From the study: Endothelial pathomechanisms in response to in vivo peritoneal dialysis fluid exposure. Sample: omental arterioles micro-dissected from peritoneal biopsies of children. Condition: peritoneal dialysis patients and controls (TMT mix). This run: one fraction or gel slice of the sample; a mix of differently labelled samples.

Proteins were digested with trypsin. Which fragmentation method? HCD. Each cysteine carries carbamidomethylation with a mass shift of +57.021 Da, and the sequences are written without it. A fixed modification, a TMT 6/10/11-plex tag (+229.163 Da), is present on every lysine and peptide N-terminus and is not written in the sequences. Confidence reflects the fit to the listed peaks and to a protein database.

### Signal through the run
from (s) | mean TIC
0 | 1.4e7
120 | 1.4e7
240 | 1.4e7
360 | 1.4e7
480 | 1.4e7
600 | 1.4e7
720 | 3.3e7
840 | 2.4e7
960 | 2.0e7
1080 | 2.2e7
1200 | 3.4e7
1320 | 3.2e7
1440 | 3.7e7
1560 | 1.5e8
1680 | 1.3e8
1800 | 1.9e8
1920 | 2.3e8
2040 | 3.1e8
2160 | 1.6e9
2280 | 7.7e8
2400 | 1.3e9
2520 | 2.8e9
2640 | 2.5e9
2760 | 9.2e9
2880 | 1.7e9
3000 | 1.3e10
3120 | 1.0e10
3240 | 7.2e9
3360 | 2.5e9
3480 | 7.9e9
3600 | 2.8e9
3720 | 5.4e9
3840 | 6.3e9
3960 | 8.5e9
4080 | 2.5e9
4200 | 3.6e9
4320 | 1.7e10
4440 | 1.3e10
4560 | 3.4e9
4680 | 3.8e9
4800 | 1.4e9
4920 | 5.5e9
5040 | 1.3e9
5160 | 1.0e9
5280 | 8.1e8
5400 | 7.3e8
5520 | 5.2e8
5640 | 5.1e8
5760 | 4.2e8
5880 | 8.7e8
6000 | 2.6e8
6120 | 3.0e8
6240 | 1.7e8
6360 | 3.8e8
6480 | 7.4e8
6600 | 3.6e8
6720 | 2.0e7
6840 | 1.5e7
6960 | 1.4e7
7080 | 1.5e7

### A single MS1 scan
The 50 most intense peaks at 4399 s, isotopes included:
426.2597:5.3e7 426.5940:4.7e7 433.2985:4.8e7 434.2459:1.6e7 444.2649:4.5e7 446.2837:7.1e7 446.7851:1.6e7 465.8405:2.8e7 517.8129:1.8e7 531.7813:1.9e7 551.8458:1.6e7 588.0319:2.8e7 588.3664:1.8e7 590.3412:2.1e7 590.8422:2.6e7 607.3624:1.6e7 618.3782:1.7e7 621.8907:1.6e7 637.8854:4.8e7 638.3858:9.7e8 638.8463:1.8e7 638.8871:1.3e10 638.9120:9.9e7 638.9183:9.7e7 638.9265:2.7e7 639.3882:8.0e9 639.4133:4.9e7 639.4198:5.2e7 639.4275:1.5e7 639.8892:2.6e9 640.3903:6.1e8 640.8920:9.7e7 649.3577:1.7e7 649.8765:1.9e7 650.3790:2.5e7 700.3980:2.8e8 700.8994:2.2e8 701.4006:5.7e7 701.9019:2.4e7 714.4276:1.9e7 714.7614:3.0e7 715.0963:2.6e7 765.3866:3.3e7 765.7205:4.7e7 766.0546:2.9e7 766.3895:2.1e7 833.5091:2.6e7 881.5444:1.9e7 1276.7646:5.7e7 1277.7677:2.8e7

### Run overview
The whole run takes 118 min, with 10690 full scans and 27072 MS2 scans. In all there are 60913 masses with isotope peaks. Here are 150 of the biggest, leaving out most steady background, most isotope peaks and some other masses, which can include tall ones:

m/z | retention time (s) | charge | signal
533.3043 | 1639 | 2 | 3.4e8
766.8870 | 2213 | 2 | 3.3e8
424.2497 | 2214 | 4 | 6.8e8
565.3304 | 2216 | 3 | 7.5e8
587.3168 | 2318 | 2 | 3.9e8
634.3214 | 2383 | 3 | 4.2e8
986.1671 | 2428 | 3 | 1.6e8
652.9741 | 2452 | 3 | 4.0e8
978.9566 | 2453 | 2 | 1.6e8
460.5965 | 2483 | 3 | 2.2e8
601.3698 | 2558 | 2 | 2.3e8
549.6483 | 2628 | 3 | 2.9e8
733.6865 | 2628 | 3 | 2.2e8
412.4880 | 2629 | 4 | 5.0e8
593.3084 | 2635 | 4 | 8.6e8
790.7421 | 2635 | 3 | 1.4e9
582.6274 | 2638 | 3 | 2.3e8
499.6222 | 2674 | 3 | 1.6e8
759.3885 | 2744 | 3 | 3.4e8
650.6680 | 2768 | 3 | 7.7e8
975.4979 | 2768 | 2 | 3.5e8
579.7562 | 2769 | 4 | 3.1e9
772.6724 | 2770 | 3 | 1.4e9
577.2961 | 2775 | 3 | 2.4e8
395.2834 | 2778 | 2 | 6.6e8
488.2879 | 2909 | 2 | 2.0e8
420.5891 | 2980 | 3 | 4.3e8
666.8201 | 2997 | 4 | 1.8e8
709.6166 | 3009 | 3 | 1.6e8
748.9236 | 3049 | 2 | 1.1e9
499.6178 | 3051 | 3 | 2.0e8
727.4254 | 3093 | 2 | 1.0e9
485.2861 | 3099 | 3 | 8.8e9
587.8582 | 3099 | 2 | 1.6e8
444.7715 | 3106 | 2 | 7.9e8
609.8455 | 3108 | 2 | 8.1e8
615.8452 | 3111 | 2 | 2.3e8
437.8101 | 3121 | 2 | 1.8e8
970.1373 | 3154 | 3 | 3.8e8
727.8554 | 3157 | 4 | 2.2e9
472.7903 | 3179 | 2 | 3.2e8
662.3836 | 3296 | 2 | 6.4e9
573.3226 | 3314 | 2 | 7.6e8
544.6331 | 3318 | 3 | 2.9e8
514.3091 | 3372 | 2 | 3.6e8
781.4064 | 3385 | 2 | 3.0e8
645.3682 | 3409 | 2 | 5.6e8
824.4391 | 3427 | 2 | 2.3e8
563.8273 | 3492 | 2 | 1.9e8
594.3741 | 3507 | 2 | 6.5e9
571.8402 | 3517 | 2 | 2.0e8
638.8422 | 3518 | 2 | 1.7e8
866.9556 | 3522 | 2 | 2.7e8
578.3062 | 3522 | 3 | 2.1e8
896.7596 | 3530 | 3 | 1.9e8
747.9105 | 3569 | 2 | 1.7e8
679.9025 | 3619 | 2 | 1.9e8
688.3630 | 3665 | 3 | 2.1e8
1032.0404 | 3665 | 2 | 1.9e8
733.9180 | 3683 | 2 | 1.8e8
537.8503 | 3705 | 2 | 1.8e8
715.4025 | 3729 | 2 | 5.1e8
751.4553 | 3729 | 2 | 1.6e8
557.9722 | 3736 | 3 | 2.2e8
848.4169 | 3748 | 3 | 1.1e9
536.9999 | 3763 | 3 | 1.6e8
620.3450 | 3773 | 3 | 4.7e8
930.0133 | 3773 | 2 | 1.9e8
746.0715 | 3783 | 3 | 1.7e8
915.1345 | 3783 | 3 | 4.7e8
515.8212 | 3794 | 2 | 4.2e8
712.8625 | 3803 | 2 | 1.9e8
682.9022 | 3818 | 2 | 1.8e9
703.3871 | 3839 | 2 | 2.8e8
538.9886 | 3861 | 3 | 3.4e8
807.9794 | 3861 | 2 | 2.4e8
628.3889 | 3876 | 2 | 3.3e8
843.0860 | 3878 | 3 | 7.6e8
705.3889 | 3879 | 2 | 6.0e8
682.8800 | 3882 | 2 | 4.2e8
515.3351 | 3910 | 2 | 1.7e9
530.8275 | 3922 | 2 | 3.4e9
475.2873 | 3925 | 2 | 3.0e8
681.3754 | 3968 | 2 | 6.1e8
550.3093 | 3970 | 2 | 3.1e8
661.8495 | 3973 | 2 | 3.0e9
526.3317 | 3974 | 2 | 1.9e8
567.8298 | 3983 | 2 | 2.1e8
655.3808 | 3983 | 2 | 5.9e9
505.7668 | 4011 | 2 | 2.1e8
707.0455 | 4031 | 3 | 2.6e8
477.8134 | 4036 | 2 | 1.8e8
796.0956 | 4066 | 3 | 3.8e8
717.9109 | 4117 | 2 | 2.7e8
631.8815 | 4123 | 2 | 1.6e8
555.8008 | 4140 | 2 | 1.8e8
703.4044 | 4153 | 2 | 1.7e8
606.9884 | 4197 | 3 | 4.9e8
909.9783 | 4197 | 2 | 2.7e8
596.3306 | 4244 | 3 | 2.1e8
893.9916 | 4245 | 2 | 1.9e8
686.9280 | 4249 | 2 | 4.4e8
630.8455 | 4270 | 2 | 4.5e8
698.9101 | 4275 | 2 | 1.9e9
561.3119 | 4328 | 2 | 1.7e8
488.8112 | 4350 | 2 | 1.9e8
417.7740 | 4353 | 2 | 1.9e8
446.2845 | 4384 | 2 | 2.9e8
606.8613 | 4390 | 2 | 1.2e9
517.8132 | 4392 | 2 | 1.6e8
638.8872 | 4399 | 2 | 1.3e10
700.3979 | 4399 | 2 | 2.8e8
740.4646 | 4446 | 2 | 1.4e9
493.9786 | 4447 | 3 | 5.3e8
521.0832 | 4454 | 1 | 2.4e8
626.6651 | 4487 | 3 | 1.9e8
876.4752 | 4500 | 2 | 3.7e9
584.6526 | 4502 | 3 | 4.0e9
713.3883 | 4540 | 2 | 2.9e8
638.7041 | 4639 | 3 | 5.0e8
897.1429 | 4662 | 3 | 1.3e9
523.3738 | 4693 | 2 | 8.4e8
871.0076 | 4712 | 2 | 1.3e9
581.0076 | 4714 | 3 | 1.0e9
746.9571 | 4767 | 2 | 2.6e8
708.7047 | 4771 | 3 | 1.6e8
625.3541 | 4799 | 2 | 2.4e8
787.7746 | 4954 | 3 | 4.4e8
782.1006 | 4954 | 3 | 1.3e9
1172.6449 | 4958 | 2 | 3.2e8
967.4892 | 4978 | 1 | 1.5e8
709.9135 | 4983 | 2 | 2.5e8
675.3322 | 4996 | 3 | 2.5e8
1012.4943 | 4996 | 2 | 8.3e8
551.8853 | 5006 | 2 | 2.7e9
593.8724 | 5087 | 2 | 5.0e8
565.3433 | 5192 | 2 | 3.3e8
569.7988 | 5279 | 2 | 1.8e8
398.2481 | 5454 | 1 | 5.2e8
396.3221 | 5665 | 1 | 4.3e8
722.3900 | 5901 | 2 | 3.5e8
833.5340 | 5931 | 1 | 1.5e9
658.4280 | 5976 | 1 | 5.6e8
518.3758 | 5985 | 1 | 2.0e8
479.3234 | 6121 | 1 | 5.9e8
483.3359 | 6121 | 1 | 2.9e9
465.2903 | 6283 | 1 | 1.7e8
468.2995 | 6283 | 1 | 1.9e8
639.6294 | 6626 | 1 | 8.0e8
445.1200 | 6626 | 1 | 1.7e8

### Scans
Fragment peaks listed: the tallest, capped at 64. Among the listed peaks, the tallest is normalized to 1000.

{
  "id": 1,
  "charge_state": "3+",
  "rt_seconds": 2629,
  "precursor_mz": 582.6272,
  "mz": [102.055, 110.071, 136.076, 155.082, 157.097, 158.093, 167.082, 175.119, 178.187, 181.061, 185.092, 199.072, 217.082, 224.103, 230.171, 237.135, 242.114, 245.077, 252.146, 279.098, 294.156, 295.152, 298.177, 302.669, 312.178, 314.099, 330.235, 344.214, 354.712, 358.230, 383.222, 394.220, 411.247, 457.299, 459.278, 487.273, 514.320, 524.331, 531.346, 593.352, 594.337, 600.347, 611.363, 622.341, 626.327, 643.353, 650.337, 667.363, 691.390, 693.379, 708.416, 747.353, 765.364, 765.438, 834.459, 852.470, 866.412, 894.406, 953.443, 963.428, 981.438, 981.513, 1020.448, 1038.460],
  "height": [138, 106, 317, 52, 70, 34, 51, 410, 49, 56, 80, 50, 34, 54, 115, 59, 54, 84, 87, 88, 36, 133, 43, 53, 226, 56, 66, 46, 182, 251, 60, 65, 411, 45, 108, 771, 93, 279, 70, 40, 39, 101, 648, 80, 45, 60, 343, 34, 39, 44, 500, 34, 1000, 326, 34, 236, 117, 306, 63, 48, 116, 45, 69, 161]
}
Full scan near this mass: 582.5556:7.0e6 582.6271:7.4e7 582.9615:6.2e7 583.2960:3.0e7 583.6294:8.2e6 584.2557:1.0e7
Interpretation: QEYDESGPSIVHR (confidence 99%)
From: Actin, cytoplasmic 1 (ACTB, P60709) (or a close relative)
Annotation:
b4: 765.364
b2: 487.273
y5: 611.363
y6: 708.416
y3: 411.247
y1: 175.119
b3: 650.337
y7: 765.438
immonium Y: 136.076
b5: 894.406
y4: 524.331
b1: 358.230
y8: 852.470
y2: 312.178
y6^2: 354.712
b7: 1038.460
immonium E: 102.055
y2-NH3: 295.152
a5: 866.412
b6: 981.438
tag ion: 230.171
a2: 459.278
immonium H: 110.071
internal-YD: 279.098
internal-DE: 245.077
a3: 622.341
internal-PS: 185.092
internal-PS-CO: 157.097
b7-H2O: 1020.448
a1: 330.235
y3-NH3: 394.220
a6: 953.443
y7^2: 383.222
internal-VH: 237.135
internal-SGP-H2O: 224.103
internal-SGP: 242.114
internal-GP: 155.082
internal-PS-H2O: 167.082
internal-ES-H2O: 199.072
b6-H2O: 963.428
y9: 981.513
internal-PSI: 298.177
y5-H2O: 593.352
y5-NH3: 594.337
y6-NH3: 691.390
internal-ES: 217.082
y8-H2O: 834.459
y1-NH3: 158.093
b4-H2O: 747.353

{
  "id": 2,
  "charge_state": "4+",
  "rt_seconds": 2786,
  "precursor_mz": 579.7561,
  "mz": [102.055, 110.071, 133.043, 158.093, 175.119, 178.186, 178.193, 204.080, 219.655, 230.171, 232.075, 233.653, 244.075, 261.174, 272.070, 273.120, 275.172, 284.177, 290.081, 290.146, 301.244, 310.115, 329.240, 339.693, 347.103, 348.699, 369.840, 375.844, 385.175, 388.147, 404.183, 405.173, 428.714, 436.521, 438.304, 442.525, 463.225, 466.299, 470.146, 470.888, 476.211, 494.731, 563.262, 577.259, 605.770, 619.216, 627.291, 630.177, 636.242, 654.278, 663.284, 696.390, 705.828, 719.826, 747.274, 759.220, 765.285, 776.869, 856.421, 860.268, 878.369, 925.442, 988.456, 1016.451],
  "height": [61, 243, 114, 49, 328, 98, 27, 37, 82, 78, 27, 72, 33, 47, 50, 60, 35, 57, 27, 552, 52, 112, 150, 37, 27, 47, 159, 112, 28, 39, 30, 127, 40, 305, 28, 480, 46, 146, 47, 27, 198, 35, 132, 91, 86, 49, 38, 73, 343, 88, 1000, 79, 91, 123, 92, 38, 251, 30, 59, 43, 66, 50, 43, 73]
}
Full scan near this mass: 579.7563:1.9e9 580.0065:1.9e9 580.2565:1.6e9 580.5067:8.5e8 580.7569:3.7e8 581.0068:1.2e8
Interpretation: VHTECCHGDLLECADDR (confidence 99%)
From: Albumin (ALB, P02768)
Annotation:
b9^2: 663.284
y2: 290.146
b9^3: 442.525
y5: 636.242
y1: 175.119
y6: 765.285
immonium H: 110.071
y4: 476.211
b1: 329.240
b2: 466.299
y3: 405.173
b10^2: 719.826
immonium C(cam): 133.043
y5-NH3^2: 310.115
y6-H2O: 747.274
b7^2: 577.259
b9-H2O^2: 654.278
b8^2: 605.770
b4: 696.390
tag ion: 230.171
b6: 1016.451
b2^2: 233.653
y7: 878.369
immonium E: 102.055
y2-NH3: 273.120
b5: 856.421
b3^2: 284.177
a1: 301.244
internal-EC-H2O: 272.070
y5-NH3: 619.216
y1-NH3: 158.093
b4^2: 348.699
internal-CHGD: 470.146
a6: 988.456
b5^2: 428.714
y3-NH3: 388.147
b4-H2O^2: 339.693
internal-CA-CO: 204.080
b3-H2O^2: 275.172
b8^3: 404.183
b7^3: 385.175
a2: 438.304
internal-CA: 232.075
internal-EC: 290.081
internal-CAD: 347.103

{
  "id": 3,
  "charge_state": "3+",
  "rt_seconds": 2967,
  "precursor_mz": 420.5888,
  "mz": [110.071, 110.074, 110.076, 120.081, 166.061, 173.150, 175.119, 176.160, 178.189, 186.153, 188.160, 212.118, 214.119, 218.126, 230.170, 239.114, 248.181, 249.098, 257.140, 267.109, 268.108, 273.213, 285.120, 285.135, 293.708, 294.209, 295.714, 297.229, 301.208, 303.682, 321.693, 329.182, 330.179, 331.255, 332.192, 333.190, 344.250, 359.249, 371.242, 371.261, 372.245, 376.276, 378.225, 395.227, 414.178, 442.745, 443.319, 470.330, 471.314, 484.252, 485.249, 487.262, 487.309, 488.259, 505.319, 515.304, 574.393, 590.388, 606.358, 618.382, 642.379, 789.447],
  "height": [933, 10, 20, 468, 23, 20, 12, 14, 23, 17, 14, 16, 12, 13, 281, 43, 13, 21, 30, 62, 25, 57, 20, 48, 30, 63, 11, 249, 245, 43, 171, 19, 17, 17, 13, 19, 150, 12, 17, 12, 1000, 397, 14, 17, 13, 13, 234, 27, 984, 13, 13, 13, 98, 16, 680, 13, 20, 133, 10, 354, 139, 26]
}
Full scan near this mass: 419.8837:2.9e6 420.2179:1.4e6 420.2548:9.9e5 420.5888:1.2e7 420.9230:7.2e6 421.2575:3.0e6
Interpretation: AAVFHEK (confidence 99%)
From: Collagen alpha-2(VI) chain (COL6A2, P12110)
Annotation:
b2: 372.245
b3: 471.314
immonium H: 110.071
y2: 505.319
immonium F: 120.081
y1: 376.276
b4: 618.382
tag ion: 230.170
b1: 301.208
a3: 443.319
y3^2: 321.693
a2: 344.250
y3: 642.379
a4: 590.388
y2-H2O: 487.309
internal-HE: 267.109
a1: 273.213
internal-FH: 285.135
internal-HE-CO: 239.114
internal-FH-CO: 257.140
y4: 789.447
internal-HE-H2O: 249.098
y4^2: 395.227
b5^2: 378.225
internal-FHE: 414.178
b6^2: 442.745
y1-NH3: 359.249

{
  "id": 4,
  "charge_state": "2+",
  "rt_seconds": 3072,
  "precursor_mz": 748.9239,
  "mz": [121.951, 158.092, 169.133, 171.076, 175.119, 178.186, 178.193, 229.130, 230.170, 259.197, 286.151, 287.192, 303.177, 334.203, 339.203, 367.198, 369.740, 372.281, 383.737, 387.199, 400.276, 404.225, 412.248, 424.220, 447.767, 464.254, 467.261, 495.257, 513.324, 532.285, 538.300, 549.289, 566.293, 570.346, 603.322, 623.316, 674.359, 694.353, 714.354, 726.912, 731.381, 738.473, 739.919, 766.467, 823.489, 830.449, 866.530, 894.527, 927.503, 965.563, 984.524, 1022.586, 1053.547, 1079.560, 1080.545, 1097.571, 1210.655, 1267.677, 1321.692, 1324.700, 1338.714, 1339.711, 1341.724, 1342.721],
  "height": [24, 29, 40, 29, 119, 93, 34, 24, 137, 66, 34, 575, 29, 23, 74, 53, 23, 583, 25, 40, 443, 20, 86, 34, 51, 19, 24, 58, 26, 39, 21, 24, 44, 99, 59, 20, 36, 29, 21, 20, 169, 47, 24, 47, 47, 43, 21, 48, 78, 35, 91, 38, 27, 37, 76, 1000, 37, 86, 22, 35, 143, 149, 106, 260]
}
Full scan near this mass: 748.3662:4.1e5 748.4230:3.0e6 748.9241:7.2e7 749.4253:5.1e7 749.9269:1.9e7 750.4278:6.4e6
Interpretation: GIP(ox)GPVGAAGATGAR (confidence 90%)
From: Collagen alpha-2(I) chain (COL1A2, P08123)
Annotation:
y13: 1097.571
a2: 372.281
b1: 287.192
b2: 400.276
y9: 731.381
tag ion: 230.170
y1: 175.119
b4: 570.346
y12: 984.524
y11: 927.503
y13-NH3: 1080.545
a1: 259.197
y7: 603.322
internal-P(ox)GPVGA: 495.257
internal-P(ox)GPV: 367.198
b8: 894.527
a6: 738.473
b6: 766.467
b7: 823.489
y10: 830.449
y4-NH3: 387.199
y6: 532.285
b10: 1022.586
y13-H2O: 1079.560
y14: 1210.655
y8: 674.359
b9: 965.563
internal-P(ox)GPVG: 424.220
y3-NH3: 286.151
y3: 303.177
internal-P(ox)G: 171.076
y1-NH3: 158.092
b3: 513.324
p-H2O^2: 739.919
y2-NH3: 229.130
y13^2: 549.289
y9-NH3: 714.354
a8: 866.530
y4: 404.225
y11^2: 464.254

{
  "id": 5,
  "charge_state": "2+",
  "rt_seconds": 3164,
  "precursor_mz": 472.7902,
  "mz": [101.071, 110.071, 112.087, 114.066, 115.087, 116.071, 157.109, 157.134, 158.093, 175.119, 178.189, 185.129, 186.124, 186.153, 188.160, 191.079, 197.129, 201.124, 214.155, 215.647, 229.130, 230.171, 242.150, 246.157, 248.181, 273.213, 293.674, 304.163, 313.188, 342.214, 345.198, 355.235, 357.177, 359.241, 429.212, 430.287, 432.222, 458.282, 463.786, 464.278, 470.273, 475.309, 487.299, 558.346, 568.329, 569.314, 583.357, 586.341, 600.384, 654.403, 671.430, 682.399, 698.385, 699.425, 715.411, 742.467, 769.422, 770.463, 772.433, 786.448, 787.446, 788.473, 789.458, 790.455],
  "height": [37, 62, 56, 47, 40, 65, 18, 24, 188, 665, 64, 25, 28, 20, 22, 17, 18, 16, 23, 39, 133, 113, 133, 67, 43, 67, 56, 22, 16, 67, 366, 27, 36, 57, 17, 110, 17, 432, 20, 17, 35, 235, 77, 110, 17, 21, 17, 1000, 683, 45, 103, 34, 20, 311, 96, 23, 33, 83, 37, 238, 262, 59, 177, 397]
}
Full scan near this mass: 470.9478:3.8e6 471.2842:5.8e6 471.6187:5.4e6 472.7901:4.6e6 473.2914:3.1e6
Interpretation: DIGAIAR (confidence 45%); or DLGALAR (confidence 45%)
The sequence fits with Ile and with Leu.
From: C-X-C chemokine receptor type 3 (CXCR3, P49682) (or a close relative)
Annotation (first sequence):
b4: 586.341
y6: 600.384
y1: 175.119
b2: 458.282
b1: 345.198
b5: 699.425
y1-NH3: 158.093
internal-IGA: 242.150
y2-NH3: 229.130
tag ion: 230.171
a4: 558.346
a2: 430.287
a5: 671.430
b6: 770.463
y5: 487.299
y2: 246.157
y3-NH3: 342.214
y3: 359.241
immonium R-NH3: 112.087
y5-NH3: 470.273
internal-IGAI: 355.235
internal-AI: 185.129
internal-AI-CO: 157.134
a6: 742.467
p-H2O^2: 463.786
y1-H2O: 157.109
b4-H2O: 568.329
p-NH3^2: 464.278
y6-NH3: 583.357
internal-GAIA: 313.188

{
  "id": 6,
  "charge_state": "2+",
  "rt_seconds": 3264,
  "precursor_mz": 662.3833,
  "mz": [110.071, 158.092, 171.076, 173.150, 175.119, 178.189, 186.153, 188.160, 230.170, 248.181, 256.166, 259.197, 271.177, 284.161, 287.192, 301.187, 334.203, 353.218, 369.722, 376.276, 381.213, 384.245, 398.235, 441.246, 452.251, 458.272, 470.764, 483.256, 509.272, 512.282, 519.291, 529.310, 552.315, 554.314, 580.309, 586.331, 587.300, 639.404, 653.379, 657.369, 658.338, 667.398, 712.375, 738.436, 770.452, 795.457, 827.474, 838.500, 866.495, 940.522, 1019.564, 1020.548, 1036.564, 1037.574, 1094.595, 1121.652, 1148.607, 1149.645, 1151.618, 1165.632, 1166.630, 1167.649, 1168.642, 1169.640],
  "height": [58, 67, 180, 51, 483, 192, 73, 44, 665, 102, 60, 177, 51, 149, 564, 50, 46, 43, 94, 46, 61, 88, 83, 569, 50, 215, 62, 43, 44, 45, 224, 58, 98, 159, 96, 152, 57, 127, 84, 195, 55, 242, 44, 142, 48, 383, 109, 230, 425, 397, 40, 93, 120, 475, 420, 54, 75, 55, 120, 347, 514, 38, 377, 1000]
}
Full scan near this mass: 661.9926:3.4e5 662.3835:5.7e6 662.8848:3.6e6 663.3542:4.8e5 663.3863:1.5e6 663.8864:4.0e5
Interpretation: GPP(ox)GLAGAP(ox)GLR (confidence 75%); or something else (confidence 25%)
From: Collagen alpha-1(III) chain (COL3A1, P02461), if the peptide is right
Annotation:
tag ion: 230.170
y4-NH3: 441.246
b1: 287.192
y1: 175.119
y11: 1037.574
b8: 866.495
y10: 940.522
b7: 795.457
b5: 667.398
a8: 838.500
y11^2: 519.291
y4: 458.272
y7: 657.369
internal-P(ox)G: 171.076
a1: 259.197
b4: 554.314
y6: 586.331
internal-P(ox)GL: 284.161
b6: 738.436
a5: 639.404
b10: 1036.564
y9: 827.474
y11-NH3: 1020.548
b2: 384.245
p-H2O^2: 653.379
y1-NH3: 158.092
y10^2: 470.764
internal-PP(ox)GL: 381.213
y5: 529.310
b11: 1149.645
a11: 1121.652
y2-NH3: 271.177
internal-PP(ox)GLA: 452.251
y8: 770.452
y5-NH3: 512.282
internal-PP(ox)GLAG: 509.272
internal-P(ox)GLAGA: 483.256

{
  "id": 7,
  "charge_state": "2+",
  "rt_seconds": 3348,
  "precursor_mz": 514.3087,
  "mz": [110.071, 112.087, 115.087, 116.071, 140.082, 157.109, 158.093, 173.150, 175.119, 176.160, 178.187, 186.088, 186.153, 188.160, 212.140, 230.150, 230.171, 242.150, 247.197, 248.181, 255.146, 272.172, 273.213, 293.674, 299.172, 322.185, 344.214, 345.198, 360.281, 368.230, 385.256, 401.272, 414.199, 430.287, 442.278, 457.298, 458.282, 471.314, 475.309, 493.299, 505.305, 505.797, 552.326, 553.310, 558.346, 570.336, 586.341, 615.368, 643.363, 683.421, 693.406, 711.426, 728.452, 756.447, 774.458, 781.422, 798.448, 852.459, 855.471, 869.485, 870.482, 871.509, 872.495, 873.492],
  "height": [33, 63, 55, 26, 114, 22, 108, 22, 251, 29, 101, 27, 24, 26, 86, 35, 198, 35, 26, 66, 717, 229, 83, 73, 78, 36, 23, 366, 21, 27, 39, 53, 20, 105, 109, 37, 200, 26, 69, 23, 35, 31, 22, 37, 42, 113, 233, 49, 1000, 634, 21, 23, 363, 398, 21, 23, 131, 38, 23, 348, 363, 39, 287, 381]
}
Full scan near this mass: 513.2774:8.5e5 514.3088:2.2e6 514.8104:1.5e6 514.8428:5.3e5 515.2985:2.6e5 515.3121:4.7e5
Interpretation: DIQGLPR (confidence 99%)
From: EH domain-containing protein 2 (EHD2, Q9NZN4)
Annotation:
b4: 643.363
y2-NH3: 255.146
y6: 683.421
b5: 756.447
b1: 345.198
a5: 728.452
y1: 175.119
b3: 586.341
y2: 272.172
b2: 458.282
tag ion: 230.171
y5: 570.336
y4: 442.278
y1-NH3: 158.093
a2: 430.287
internal-IQG: 299.172
immonium R-NH3: 112.087
a4: 615.368
a3: 558.346
y3: 385.256
y5-NH3: 553.310
p-H2O^2: 505.305
internal-IQ: 242.150
p-NH3^2: 505.797
internal-QG: 186.088
y3-NH3: 368.230
y1-H2O: 157.109

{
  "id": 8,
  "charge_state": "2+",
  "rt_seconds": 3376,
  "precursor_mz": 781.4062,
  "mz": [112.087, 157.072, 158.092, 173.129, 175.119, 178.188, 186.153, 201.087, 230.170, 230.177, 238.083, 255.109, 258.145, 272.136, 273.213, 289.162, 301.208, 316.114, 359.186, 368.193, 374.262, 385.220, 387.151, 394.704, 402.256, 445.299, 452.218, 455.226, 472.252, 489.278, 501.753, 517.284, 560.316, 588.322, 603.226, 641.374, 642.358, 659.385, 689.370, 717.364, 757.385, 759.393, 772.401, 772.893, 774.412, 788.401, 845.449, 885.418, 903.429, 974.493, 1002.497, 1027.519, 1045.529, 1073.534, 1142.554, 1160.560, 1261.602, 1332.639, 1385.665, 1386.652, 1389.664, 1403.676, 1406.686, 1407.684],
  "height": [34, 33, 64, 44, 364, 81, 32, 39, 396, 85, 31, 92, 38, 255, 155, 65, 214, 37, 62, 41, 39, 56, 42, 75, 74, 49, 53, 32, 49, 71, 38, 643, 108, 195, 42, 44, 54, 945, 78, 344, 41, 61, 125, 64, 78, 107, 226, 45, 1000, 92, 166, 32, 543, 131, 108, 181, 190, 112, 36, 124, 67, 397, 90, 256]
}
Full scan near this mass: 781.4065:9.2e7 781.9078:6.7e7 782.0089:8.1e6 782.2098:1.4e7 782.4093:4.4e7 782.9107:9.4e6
Interpretation: ATDAEADVASLNR (confidence 99%)
From: Tropomyosin beta chain (TPM2, P07951) (or a close relative)
Annotation:
b7: 903.429
y6: 659.385
b3: 517.284
y10: 1045.529
tag ion: 230.170
y1: 175.119
b5: 717.364
y2-NH3: 272.136
y8: 845.449
b1: 301.208
b4: 588.322
y12: 1261.602
b10: 1160.560
b8: 1002.497
a1: 273.213
b9: 1073.534
p-H2O^2: 772.401
b10-H2O: 1142.554
y5: 560.316
b6: 788.401
y9: 974.493
y7: 774.412
a5: 689.370
b2: 402.256
y4: 489.278
y2: 289.162
p-NH3^2: 772.893
y1-NH3: 158.092
y3-NH3: 385.220
y6-NH3: 642.358
y4-NH3: 472.252
b7-H2O: 885.418
y6-H2O: 641.374
internal-DAEA: 387.151
y7-NH3: 757.385
internal-AE: 201.087
a2: 374.262
internal-VAS: 258.145
internal-DAE: 316.114
immonium R-NH3: 112.087
y10-H2O: 1027.519

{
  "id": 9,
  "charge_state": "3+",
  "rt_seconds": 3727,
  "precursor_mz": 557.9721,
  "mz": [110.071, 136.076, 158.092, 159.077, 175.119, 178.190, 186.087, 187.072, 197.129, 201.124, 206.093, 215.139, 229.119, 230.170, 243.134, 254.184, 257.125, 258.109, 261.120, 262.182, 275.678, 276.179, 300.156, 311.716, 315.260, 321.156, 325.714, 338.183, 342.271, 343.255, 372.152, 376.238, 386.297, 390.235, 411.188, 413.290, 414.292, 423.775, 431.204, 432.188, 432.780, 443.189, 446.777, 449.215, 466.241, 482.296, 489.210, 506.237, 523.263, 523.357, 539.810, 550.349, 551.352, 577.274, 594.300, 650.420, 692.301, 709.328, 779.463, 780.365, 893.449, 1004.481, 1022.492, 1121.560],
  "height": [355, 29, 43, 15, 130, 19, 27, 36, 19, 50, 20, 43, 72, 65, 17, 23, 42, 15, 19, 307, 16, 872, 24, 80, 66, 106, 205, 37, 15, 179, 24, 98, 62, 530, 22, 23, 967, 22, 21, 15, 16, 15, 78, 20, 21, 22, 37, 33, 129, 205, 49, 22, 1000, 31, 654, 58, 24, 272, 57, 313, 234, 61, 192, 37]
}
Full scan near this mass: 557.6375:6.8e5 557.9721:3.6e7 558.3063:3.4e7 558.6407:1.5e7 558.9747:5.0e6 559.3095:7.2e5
Interpretation: IAHVELADAGQYR (confidence 99%)
From: Basement membrane-specific heparan sulfate proteoglycan core protein (HSPG2, P98160)
Annotation:
b3: 551.352
b2: 414.292
b3^2: 276.179
y5: 594.300
b5^2: 390.235
immonium H: 110.071
y7: 780.365
y6: 709.328
y8: 893.449
b4^2: 325.714
a3: 523.357
y9: 1022.492
b1: 343.255
y1: 175.119
y4: 523.263
y2-NH3: 321.156
b6^2: 446.777
internal-VE: 229.119
a1: 315.260
tag ion: 230.170
a2: 386.297
y9-H2O: 1004.481
b4: 650.420
b5: 779.463
internal-VE-CO: 201.124
b8^2: 539.810
internal-EL-CO: 215.139
y1-NH3: 158.092
internal-AGQ: 257.125
y10: 1121.560
y2: 338.183
internal-AD: 187.072
y4-NH3: 506.237
y5-NH3: 577.274
immonium Y: 136.076
internal-GQ: 186.087
internal-LAD: 300.156
internal-DAGQ: 372.152
y6-NH3: 692.301
b7^2: 482.296
y3: 466.241
y3-NH3: 449.215
internal-EL: 243.134
internal-AD-CO: 159.077
internal-ADA: 258.109

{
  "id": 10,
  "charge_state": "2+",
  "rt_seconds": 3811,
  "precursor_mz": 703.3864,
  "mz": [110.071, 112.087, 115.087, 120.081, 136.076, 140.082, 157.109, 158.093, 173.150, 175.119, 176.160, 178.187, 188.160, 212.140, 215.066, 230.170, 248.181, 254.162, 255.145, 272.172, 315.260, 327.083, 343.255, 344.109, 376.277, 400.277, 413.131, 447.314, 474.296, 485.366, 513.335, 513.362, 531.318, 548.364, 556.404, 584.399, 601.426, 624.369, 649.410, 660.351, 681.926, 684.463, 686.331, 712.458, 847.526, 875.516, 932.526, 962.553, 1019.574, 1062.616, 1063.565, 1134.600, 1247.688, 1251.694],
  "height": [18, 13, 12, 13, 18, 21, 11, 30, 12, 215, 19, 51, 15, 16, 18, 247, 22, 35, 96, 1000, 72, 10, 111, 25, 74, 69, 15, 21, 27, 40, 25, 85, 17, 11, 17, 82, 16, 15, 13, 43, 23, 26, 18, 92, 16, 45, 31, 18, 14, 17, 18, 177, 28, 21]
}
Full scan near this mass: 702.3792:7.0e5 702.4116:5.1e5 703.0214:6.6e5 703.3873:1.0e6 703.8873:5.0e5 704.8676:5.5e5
Interpretation: IGLAQYSGDPR (confidence 99%)
From: Collagen alpha-1(XIV) chain (COL14A1, Q05707)
Annotation:
y2: 272.172
tag ion: 230.170
y1: 175.119
b9: 1134.600
b1: 343.255
y2-NH3: 255.145
b5: 712.458
b3: 513.362
b4: 584.399
a1: 315.260
b2: 400.277
b6: 875.516
a3: 485.366
y2-H2O: 254.162
y1-NH3: 158.093
a5: 684.463
b7: 962.553
immonium Y: 136.076
a4: 556.404
a6: 847.526
b8: 1019.574
immonium R-NH3: 112.087
y1-H2O: 157.109

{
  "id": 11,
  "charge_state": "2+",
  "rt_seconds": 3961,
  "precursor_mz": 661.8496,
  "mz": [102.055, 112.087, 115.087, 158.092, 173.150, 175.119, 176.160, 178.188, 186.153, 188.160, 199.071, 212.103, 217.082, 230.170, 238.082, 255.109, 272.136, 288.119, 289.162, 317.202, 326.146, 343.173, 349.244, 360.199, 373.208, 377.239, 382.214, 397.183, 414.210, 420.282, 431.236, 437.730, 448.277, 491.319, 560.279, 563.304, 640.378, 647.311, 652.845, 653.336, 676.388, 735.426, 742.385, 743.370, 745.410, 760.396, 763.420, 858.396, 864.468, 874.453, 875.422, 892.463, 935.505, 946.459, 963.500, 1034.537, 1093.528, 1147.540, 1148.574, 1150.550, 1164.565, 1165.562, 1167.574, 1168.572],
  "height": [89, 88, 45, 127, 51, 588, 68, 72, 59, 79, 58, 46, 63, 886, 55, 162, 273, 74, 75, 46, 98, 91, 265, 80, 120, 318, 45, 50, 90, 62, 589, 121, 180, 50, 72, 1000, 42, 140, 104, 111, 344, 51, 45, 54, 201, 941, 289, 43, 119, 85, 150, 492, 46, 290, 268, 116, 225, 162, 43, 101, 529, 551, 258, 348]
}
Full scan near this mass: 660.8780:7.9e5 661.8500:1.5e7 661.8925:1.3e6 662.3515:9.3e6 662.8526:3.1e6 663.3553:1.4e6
Interpretation: FADLSEAANR (confidence 99%)
From: Vimentin (VIM, P08670)
Annotation:
b3: 563.304
y7: 760.396
tag ion: 230.170
y4: 431.236
y1: 175.119
b6: 892.463
b4: 676.388
b1: 377.239
y9: 946.459
b5: 763.420
y2-NH3: 272.136
b7: 963.500
a1: 349.244
b5-H2O: 745.410
b2: 448.277
y8: 875.422
y6: 647.311
y1-NH3: 158.092
a6: 864.468
b8: 1034.537
p-NH3^2: 653.336
p-H2O^2: 652.845
y3-NH3: 343.173
y4-NH3: 414.210
immonium E: 102.055
immonium R-NH3: 112.087
b6-H2O: 874.453
y3: 360.199
y2: 289.162
internal-SEA: 288.119
y5: 560.279
internal-SE: 217.082
a2: 420.282
internal-SE-H2O: 199.071
y7-NH3: 743.370
a5: 735.426
a7: 935.505
y7-H2O: 742.385
b9: 1148.574
y8-NH3: 858.396

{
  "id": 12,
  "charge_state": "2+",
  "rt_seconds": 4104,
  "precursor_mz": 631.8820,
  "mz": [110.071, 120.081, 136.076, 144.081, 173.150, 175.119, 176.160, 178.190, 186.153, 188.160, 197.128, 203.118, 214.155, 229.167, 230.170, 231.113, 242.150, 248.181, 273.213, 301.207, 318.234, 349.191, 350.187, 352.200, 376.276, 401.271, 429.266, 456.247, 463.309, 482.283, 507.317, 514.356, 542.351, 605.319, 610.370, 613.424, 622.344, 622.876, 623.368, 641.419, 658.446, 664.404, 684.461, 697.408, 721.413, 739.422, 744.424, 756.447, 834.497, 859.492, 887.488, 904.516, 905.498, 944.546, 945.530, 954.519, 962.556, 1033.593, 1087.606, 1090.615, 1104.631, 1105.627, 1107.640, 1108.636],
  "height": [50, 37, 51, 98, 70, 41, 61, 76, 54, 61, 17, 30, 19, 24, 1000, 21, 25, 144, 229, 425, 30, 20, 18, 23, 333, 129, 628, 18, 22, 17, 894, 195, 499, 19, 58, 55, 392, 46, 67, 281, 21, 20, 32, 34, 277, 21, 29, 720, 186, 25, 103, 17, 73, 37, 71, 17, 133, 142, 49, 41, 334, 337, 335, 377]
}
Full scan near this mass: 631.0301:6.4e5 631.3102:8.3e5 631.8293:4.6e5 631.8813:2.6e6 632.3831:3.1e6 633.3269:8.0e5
Interpretation: AQLVDMK (confidence 99%)
From: Fibrinogen alpha chain (FGA, P02671)
Annotation:
tag ion: 230.170
y2: 507.317
b5: 756.447
b2: 429.266
b3: 542.351
b1: 301.207
y3: 622.344
y1: 376.276
b4: 641.419
y4: 721.413
a1: 273.213
a3: 514.356
y5: 834.497
y6: 962.556
a2: 401.271
b6: 887.488
y6-NH3: 945.530
p-NH3^2: 623.368
a4: 613.424
p-H2O^2: 622.876
y6-H2O: 944.546
a6: 859.492
internal-QL: 242.150
y4-H2O^2: 352.200
b5-NH3: 739.422
internal-QL-CO: 214.155
y3-NH3: 605.319
internal-QLVD: 456.247

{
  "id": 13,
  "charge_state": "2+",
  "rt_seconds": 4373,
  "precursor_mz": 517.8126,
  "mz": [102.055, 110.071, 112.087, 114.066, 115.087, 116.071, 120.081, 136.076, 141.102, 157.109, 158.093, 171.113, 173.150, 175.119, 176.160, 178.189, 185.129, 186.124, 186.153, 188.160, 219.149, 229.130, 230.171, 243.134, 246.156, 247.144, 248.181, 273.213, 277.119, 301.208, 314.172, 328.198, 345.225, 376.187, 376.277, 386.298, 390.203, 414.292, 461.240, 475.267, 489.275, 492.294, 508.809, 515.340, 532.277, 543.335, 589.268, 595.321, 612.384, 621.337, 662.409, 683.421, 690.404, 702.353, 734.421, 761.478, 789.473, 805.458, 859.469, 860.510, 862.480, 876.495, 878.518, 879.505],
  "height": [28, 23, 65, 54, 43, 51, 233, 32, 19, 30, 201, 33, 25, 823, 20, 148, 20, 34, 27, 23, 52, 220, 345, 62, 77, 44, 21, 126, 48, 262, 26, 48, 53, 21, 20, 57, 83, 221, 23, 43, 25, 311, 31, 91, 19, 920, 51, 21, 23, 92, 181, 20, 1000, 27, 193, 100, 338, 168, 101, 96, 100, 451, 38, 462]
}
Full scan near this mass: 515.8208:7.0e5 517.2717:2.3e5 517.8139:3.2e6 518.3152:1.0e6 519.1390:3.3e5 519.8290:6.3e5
Interpretation: ALEFVAR (confidence 99%)
From: Collagen alpha-3(VI) chain (COL6A3, P12111)
Annotation:
b4: 690.404
b3: 543.335
y1: 175.119
tag ion: 230.171
b5: 789.473
y4: 492.294
b1: 301.208
immonium F: 120.081
b2: 414.292
y2-NH3: 229.130
y1-NH3: 158.093
y6: 734.421
a4: 662.409
a1: 273.213
a5: 761.478
b6: 860.510
y5: 621.337
a3: 515.340
internal-LEF: 390.203
y2: 246.156
immonium R-NH3: 112.087
internal-LE: 243.134
a2: 386.298
y3: 345.225
internal-FV-CO: 219.149
y3-NH3: 328.198
internal-EF: 277.119
internal-FV: 247.144
y4-NH3: 475.267
internal-VA: 171.113
p-H2O^2: 508.809
y1-H2O: 157.109
immonium E: 102.055
internal-LEFV: 489.275
internal-EFV: 376.187

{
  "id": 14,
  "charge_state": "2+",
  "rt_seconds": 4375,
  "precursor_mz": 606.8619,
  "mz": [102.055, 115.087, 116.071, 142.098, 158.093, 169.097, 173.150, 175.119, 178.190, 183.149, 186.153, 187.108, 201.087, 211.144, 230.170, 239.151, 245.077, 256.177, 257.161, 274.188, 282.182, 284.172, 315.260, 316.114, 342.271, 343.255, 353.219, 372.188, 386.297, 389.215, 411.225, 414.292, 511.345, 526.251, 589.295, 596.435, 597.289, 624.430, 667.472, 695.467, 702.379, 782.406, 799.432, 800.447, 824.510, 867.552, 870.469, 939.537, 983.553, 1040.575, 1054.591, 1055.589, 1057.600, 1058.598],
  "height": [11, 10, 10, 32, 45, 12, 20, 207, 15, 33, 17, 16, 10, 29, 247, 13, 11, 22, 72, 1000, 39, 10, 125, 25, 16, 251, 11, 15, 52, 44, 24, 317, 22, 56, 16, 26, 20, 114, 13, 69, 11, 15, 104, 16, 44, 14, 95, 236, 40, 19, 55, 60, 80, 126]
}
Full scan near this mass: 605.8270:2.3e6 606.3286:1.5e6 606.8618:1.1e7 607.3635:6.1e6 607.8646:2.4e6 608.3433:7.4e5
Interpretation: LAPLAEDVR (confidence 99%)
From: Apolipoprotein A-IV (APOA4, P06727)
Annotation:
y2: 274.188
b2: 414.292
b1: 343.255
tag ion: 230.170
b7: 939.537
y1: 175.119
a1: 315.260
b4: 624.430
y7: 799.432
y8: 870.469
y2-NH3: 257.161
b5: 695.467
internal-PLAED: 526.251
a2: 386.297
y1-NH3: 158.093
y3: 389.215
b6: 824.510
internal-APL: 282.182
internal-PL-CO: 183.149
internal-PL: 211.144
a4: 596.435
internal-AED: 316.114
internal-PLAE: 411.225
y2-H2O: 256.177
b3: 511.345
y5: 589.295
y7-NH3: 782.406
y3-NH3: 372.188
a5: 667.472
internal-AP: 169.097
immonium E: 102.055
y6: 702.379
internal-APLA: 353.219
internal-ED: 245.077
internal-AE: 201.087

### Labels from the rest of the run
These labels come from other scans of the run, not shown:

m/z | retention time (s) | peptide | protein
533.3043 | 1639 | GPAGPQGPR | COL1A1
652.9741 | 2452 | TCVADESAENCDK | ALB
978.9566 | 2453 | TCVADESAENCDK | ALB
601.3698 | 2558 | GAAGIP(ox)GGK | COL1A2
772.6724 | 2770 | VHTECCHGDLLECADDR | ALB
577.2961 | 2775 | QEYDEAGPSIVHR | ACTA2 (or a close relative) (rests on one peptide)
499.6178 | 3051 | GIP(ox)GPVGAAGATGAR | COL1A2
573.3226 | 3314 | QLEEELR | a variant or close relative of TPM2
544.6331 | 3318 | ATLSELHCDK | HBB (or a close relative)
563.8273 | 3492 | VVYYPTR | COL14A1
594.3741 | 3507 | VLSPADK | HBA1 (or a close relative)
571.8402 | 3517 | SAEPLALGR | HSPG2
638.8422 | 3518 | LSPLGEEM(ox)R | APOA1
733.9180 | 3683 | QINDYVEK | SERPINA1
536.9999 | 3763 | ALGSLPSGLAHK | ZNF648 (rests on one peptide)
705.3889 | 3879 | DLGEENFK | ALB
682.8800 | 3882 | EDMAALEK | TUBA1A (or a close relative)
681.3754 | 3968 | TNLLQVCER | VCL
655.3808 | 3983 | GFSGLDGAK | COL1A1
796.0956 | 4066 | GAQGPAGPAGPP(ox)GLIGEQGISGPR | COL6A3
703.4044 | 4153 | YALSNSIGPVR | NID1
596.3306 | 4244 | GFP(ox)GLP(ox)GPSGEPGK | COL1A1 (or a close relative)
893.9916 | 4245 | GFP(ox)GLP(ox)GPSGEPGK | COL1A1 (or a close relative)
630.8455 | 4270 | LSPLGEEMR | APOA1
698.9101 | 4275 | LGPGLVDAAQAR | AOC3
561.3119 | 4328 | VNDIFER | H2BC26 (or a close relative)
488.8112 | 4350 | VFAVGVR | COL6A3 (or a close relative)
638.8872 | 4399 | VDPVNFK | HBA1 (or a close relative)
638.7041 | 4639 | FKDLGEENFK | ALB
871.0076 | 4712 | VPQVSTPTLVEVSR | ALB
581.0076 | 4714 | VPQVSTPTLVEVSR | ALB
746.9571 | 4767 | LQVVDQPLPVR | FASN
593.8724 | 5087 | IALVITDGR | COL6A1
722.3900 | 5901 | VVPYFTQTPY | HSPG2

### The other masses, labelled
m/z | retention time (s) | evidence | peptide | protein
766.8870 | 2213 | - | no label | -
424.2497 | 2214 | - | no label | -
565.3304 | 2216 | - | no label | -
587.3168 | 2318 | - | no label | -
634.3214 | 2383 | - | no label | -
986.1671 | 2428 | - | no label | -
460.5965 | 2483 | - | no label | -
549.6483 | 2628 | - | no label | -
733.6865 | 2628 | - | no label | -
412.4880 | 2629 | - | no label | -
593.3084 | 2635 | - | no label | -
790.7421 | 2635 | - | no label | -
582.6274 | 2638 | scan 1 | QEYDESGPSIVHR | ACTB (or a close relative)
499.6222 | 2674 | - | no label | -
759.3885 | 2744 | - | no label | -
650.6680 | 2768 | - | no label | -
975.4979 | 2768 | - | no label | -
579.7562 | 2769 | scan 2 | VHTECCHGDLLECADDR | ALB
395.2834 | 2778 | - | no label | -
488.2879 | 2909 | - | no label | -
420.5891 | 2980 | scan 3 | AAVFHEK | COL6A2
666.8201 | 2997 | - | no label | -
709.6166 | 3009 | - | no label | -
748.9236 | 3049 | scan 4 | GIP(ox)GPVGAAGATGAR | COL1A2
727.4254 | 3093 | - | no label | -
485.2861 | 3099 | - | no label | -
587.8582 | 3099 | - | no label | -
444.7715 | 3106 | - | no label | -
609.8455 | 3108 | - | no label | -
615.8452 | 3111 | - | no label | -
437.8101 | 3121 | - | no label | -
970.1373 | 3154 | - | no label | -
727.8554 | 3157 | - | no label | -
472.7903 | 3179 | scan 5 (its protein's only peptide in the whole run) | DIGAIAR (I or L uncertain) | CXCR3 (or a close relative) (rests on one peptide)
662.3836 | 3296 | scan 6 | GPP(ox)GLAGAP(ox)GLR (uncertain) | COL3A1, if the peptide is right
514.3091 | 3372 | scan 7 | DIQGLPR | EHD2
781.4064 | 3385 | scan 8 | ATDAEADVASLNR | TPM2 (or a close relative)
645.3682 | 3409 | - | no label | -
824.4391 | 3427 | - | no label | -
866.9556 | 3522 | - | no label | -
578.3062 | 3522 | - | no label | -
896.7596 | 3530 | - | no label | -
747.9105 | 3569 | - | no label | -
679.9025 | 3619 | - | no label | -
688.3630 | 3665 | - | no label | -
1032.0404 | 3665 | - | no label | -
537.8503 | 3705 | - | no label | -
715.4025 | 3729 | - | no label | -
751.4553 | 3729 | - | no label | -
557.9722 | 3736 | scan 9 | IAHVELADAGQYR | HSPG2
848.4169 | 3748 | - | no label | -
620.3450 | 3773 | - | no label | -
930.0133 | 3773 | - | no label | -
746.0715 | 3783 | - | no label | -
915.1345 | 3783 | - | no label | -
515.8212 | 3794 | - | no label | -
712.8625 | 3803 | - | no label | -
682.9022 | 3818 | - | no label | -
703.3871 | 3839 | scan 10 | IGLAQYSGDPR | COL14A1
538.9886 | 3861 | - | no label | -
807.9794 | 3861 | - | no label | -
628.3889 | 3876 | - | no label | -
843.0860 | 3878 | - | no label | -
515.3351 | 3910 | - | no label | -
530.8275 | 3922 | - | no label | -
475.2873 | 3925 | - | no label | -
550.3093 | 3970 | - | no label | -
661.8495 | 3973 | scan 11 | FADLSEAANR | VIM
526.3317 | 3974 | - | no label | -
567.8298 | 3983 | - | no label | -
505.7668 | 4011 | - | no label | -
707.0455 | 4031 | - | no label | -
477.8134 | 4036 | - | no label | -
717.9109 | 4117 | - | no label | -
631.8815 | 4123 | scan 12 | AQLVDMK | FGA
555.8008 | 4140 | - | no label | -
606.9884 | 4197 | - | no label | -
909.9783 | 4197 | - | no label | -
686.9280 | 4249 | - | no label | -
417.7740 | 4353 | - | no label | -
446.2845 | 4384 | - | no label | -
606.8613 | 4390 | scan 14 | LAPLAEDVR | APOA4
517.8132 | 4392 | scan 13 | ALEFVAR | COL6A3
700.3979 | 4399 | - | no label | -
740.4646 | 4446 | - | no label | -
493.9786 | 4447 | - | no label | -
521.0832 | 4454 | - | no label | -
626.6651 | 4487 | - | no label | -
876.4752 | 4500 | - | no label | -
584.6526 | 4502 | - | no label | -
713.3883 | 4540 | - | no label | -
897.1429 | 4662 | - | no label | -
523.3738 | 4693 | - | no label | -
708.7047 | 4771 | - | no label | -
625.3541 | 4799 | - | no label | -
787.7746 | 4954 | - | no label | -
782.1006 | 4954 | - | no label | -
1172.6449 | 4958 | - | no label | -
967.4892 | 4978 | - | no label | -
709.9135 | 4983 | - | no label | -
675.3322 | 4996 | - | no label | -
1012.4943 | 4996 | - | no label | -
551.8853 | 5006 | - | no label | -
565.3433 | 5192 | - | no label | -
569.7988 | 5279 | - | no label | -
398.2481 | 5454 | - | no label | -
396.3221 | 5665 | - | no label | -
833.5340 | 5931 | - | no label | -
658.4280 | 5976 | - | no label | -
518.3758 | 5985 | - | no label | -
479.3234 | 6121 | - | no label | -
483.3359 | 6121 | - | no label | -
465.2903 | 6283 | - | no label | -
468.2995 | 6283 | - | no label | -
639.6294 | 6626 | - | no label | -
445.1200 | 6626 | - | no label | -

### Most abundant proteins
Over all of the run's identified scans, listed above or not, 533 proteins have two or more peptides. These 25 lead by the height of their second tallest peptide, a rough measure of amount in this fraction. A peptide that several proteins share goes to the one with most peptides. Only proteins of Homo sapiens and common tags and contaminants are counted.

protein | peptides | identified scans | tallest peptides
Hemoglobin subunit alpha (HBA1, P69905) | 6 | 61 | 1.3e10 6.5e9 2.3e7
Albumin (ALB, P02768) | 28 | 96 | 3.1e9 1.3e9 6.0e8
Collagen alpha-2(I) chain (COL1A2, P08123) | 16 | 36 | 1.1e9 3.9e8 2.3e8
Collagen alpha-1(I) chain (COL1A1, P02452) | 12 | 60 | 5.9e9 3.4e8 2.1e8
Tropomyosin beta chain (TPM2, P07951) | 8 | 18 | 7.6e8 3.0e8 5.1e7
Hemoglobin subunit beta (HBB, P68871) | 8 | 30 | 7.9e8 2.9e8 2.6e8
Basement membrane-specific heparan sulfate proteoglycan core protein (HSPG2, P98160) | 23 | 35 | 3.5e8 2.2e8 2.0e8
Vimentin (VIM, P08670) | 17 | 37 | 3.0e9 2.1e8 8.5e7
Collagen alpha-3(VI) chain (COL6A3, P12111) | 19 | 34 | 3.8e8 1.9e8 1.7e8
Collagen alpha-1(XIV) chain (COL14A1, Q05707) | 7 | 8 | 2.8e8 1.9e8 2.3e7
Nidogen-1 (NID1, P14543) | 8 | 15 | 1.7e8 1.4e8 4.6e7
EH domain-containing protein 2 (EHD2, Q9NZN4) | 4 | 8 | 3.6e8 1.3e8 1.4e7
Amine oxidase [copper-containing] 3 (AOC3, Q16853) | 6 | 13 | 1.9e9 1.1e8 4.8e7
Pyruvate kinase PKM (PKM, P14618) | 6 | 7 | 1.4e8 1.1e8 7.0e5
Actin, cytoplasmic 1 (ACTB, P60709) | 11 | 30 | 2.3e8 9.9e7 8.4e7
Prelamin-A/C (LMNA, P02545) | 10 | 19 | 1.2e8 9.1e7 6.2e7
Collagen alpha-1(III) chain (COL3A1, P02461) | 15 | 38 | 6.4e9 8.5e7 3.1e7
Alpha-1-antitrypsin (SERPINA1, P01009) | 4 | 4 | 1.8e8 8.4e7 3.6e6
Tubulin alpha-1A chain (TUBA1A, Q71U36) (or a close relative) | 5 | 15 | 4.2e8 8.3e7 4.4e7
Fibrinogen gamma chain (FGG, P02679) | 4 | 8 | 8.2e7 8.0e7 3.2e7
Acyl-coenzyme A thioesterase 1 (ACOT1, Q86TX2) (or a close relative) | 3 | 5 | 8.5e7 7.6e7 1.3e6
Filamin-A (FLNA, P21333) | 21 | 33 | 9.4e7 7.3e7 3.6e7
Clathrin heavy chain 1 (CLTC, Q00610) | 6 | 9 | 7.3e7 6.9e7 3.0e7
Alpha-enolase (ENO1, P06733) | 6 | 7 | 1.1e8 6.8e7 1.1e7
ATP synthase F(1) complex subunit alpha, mitochondrial (ATP5F1A, P25705) | 6 | 9 | 3.3e8 6.5e7 5.8e7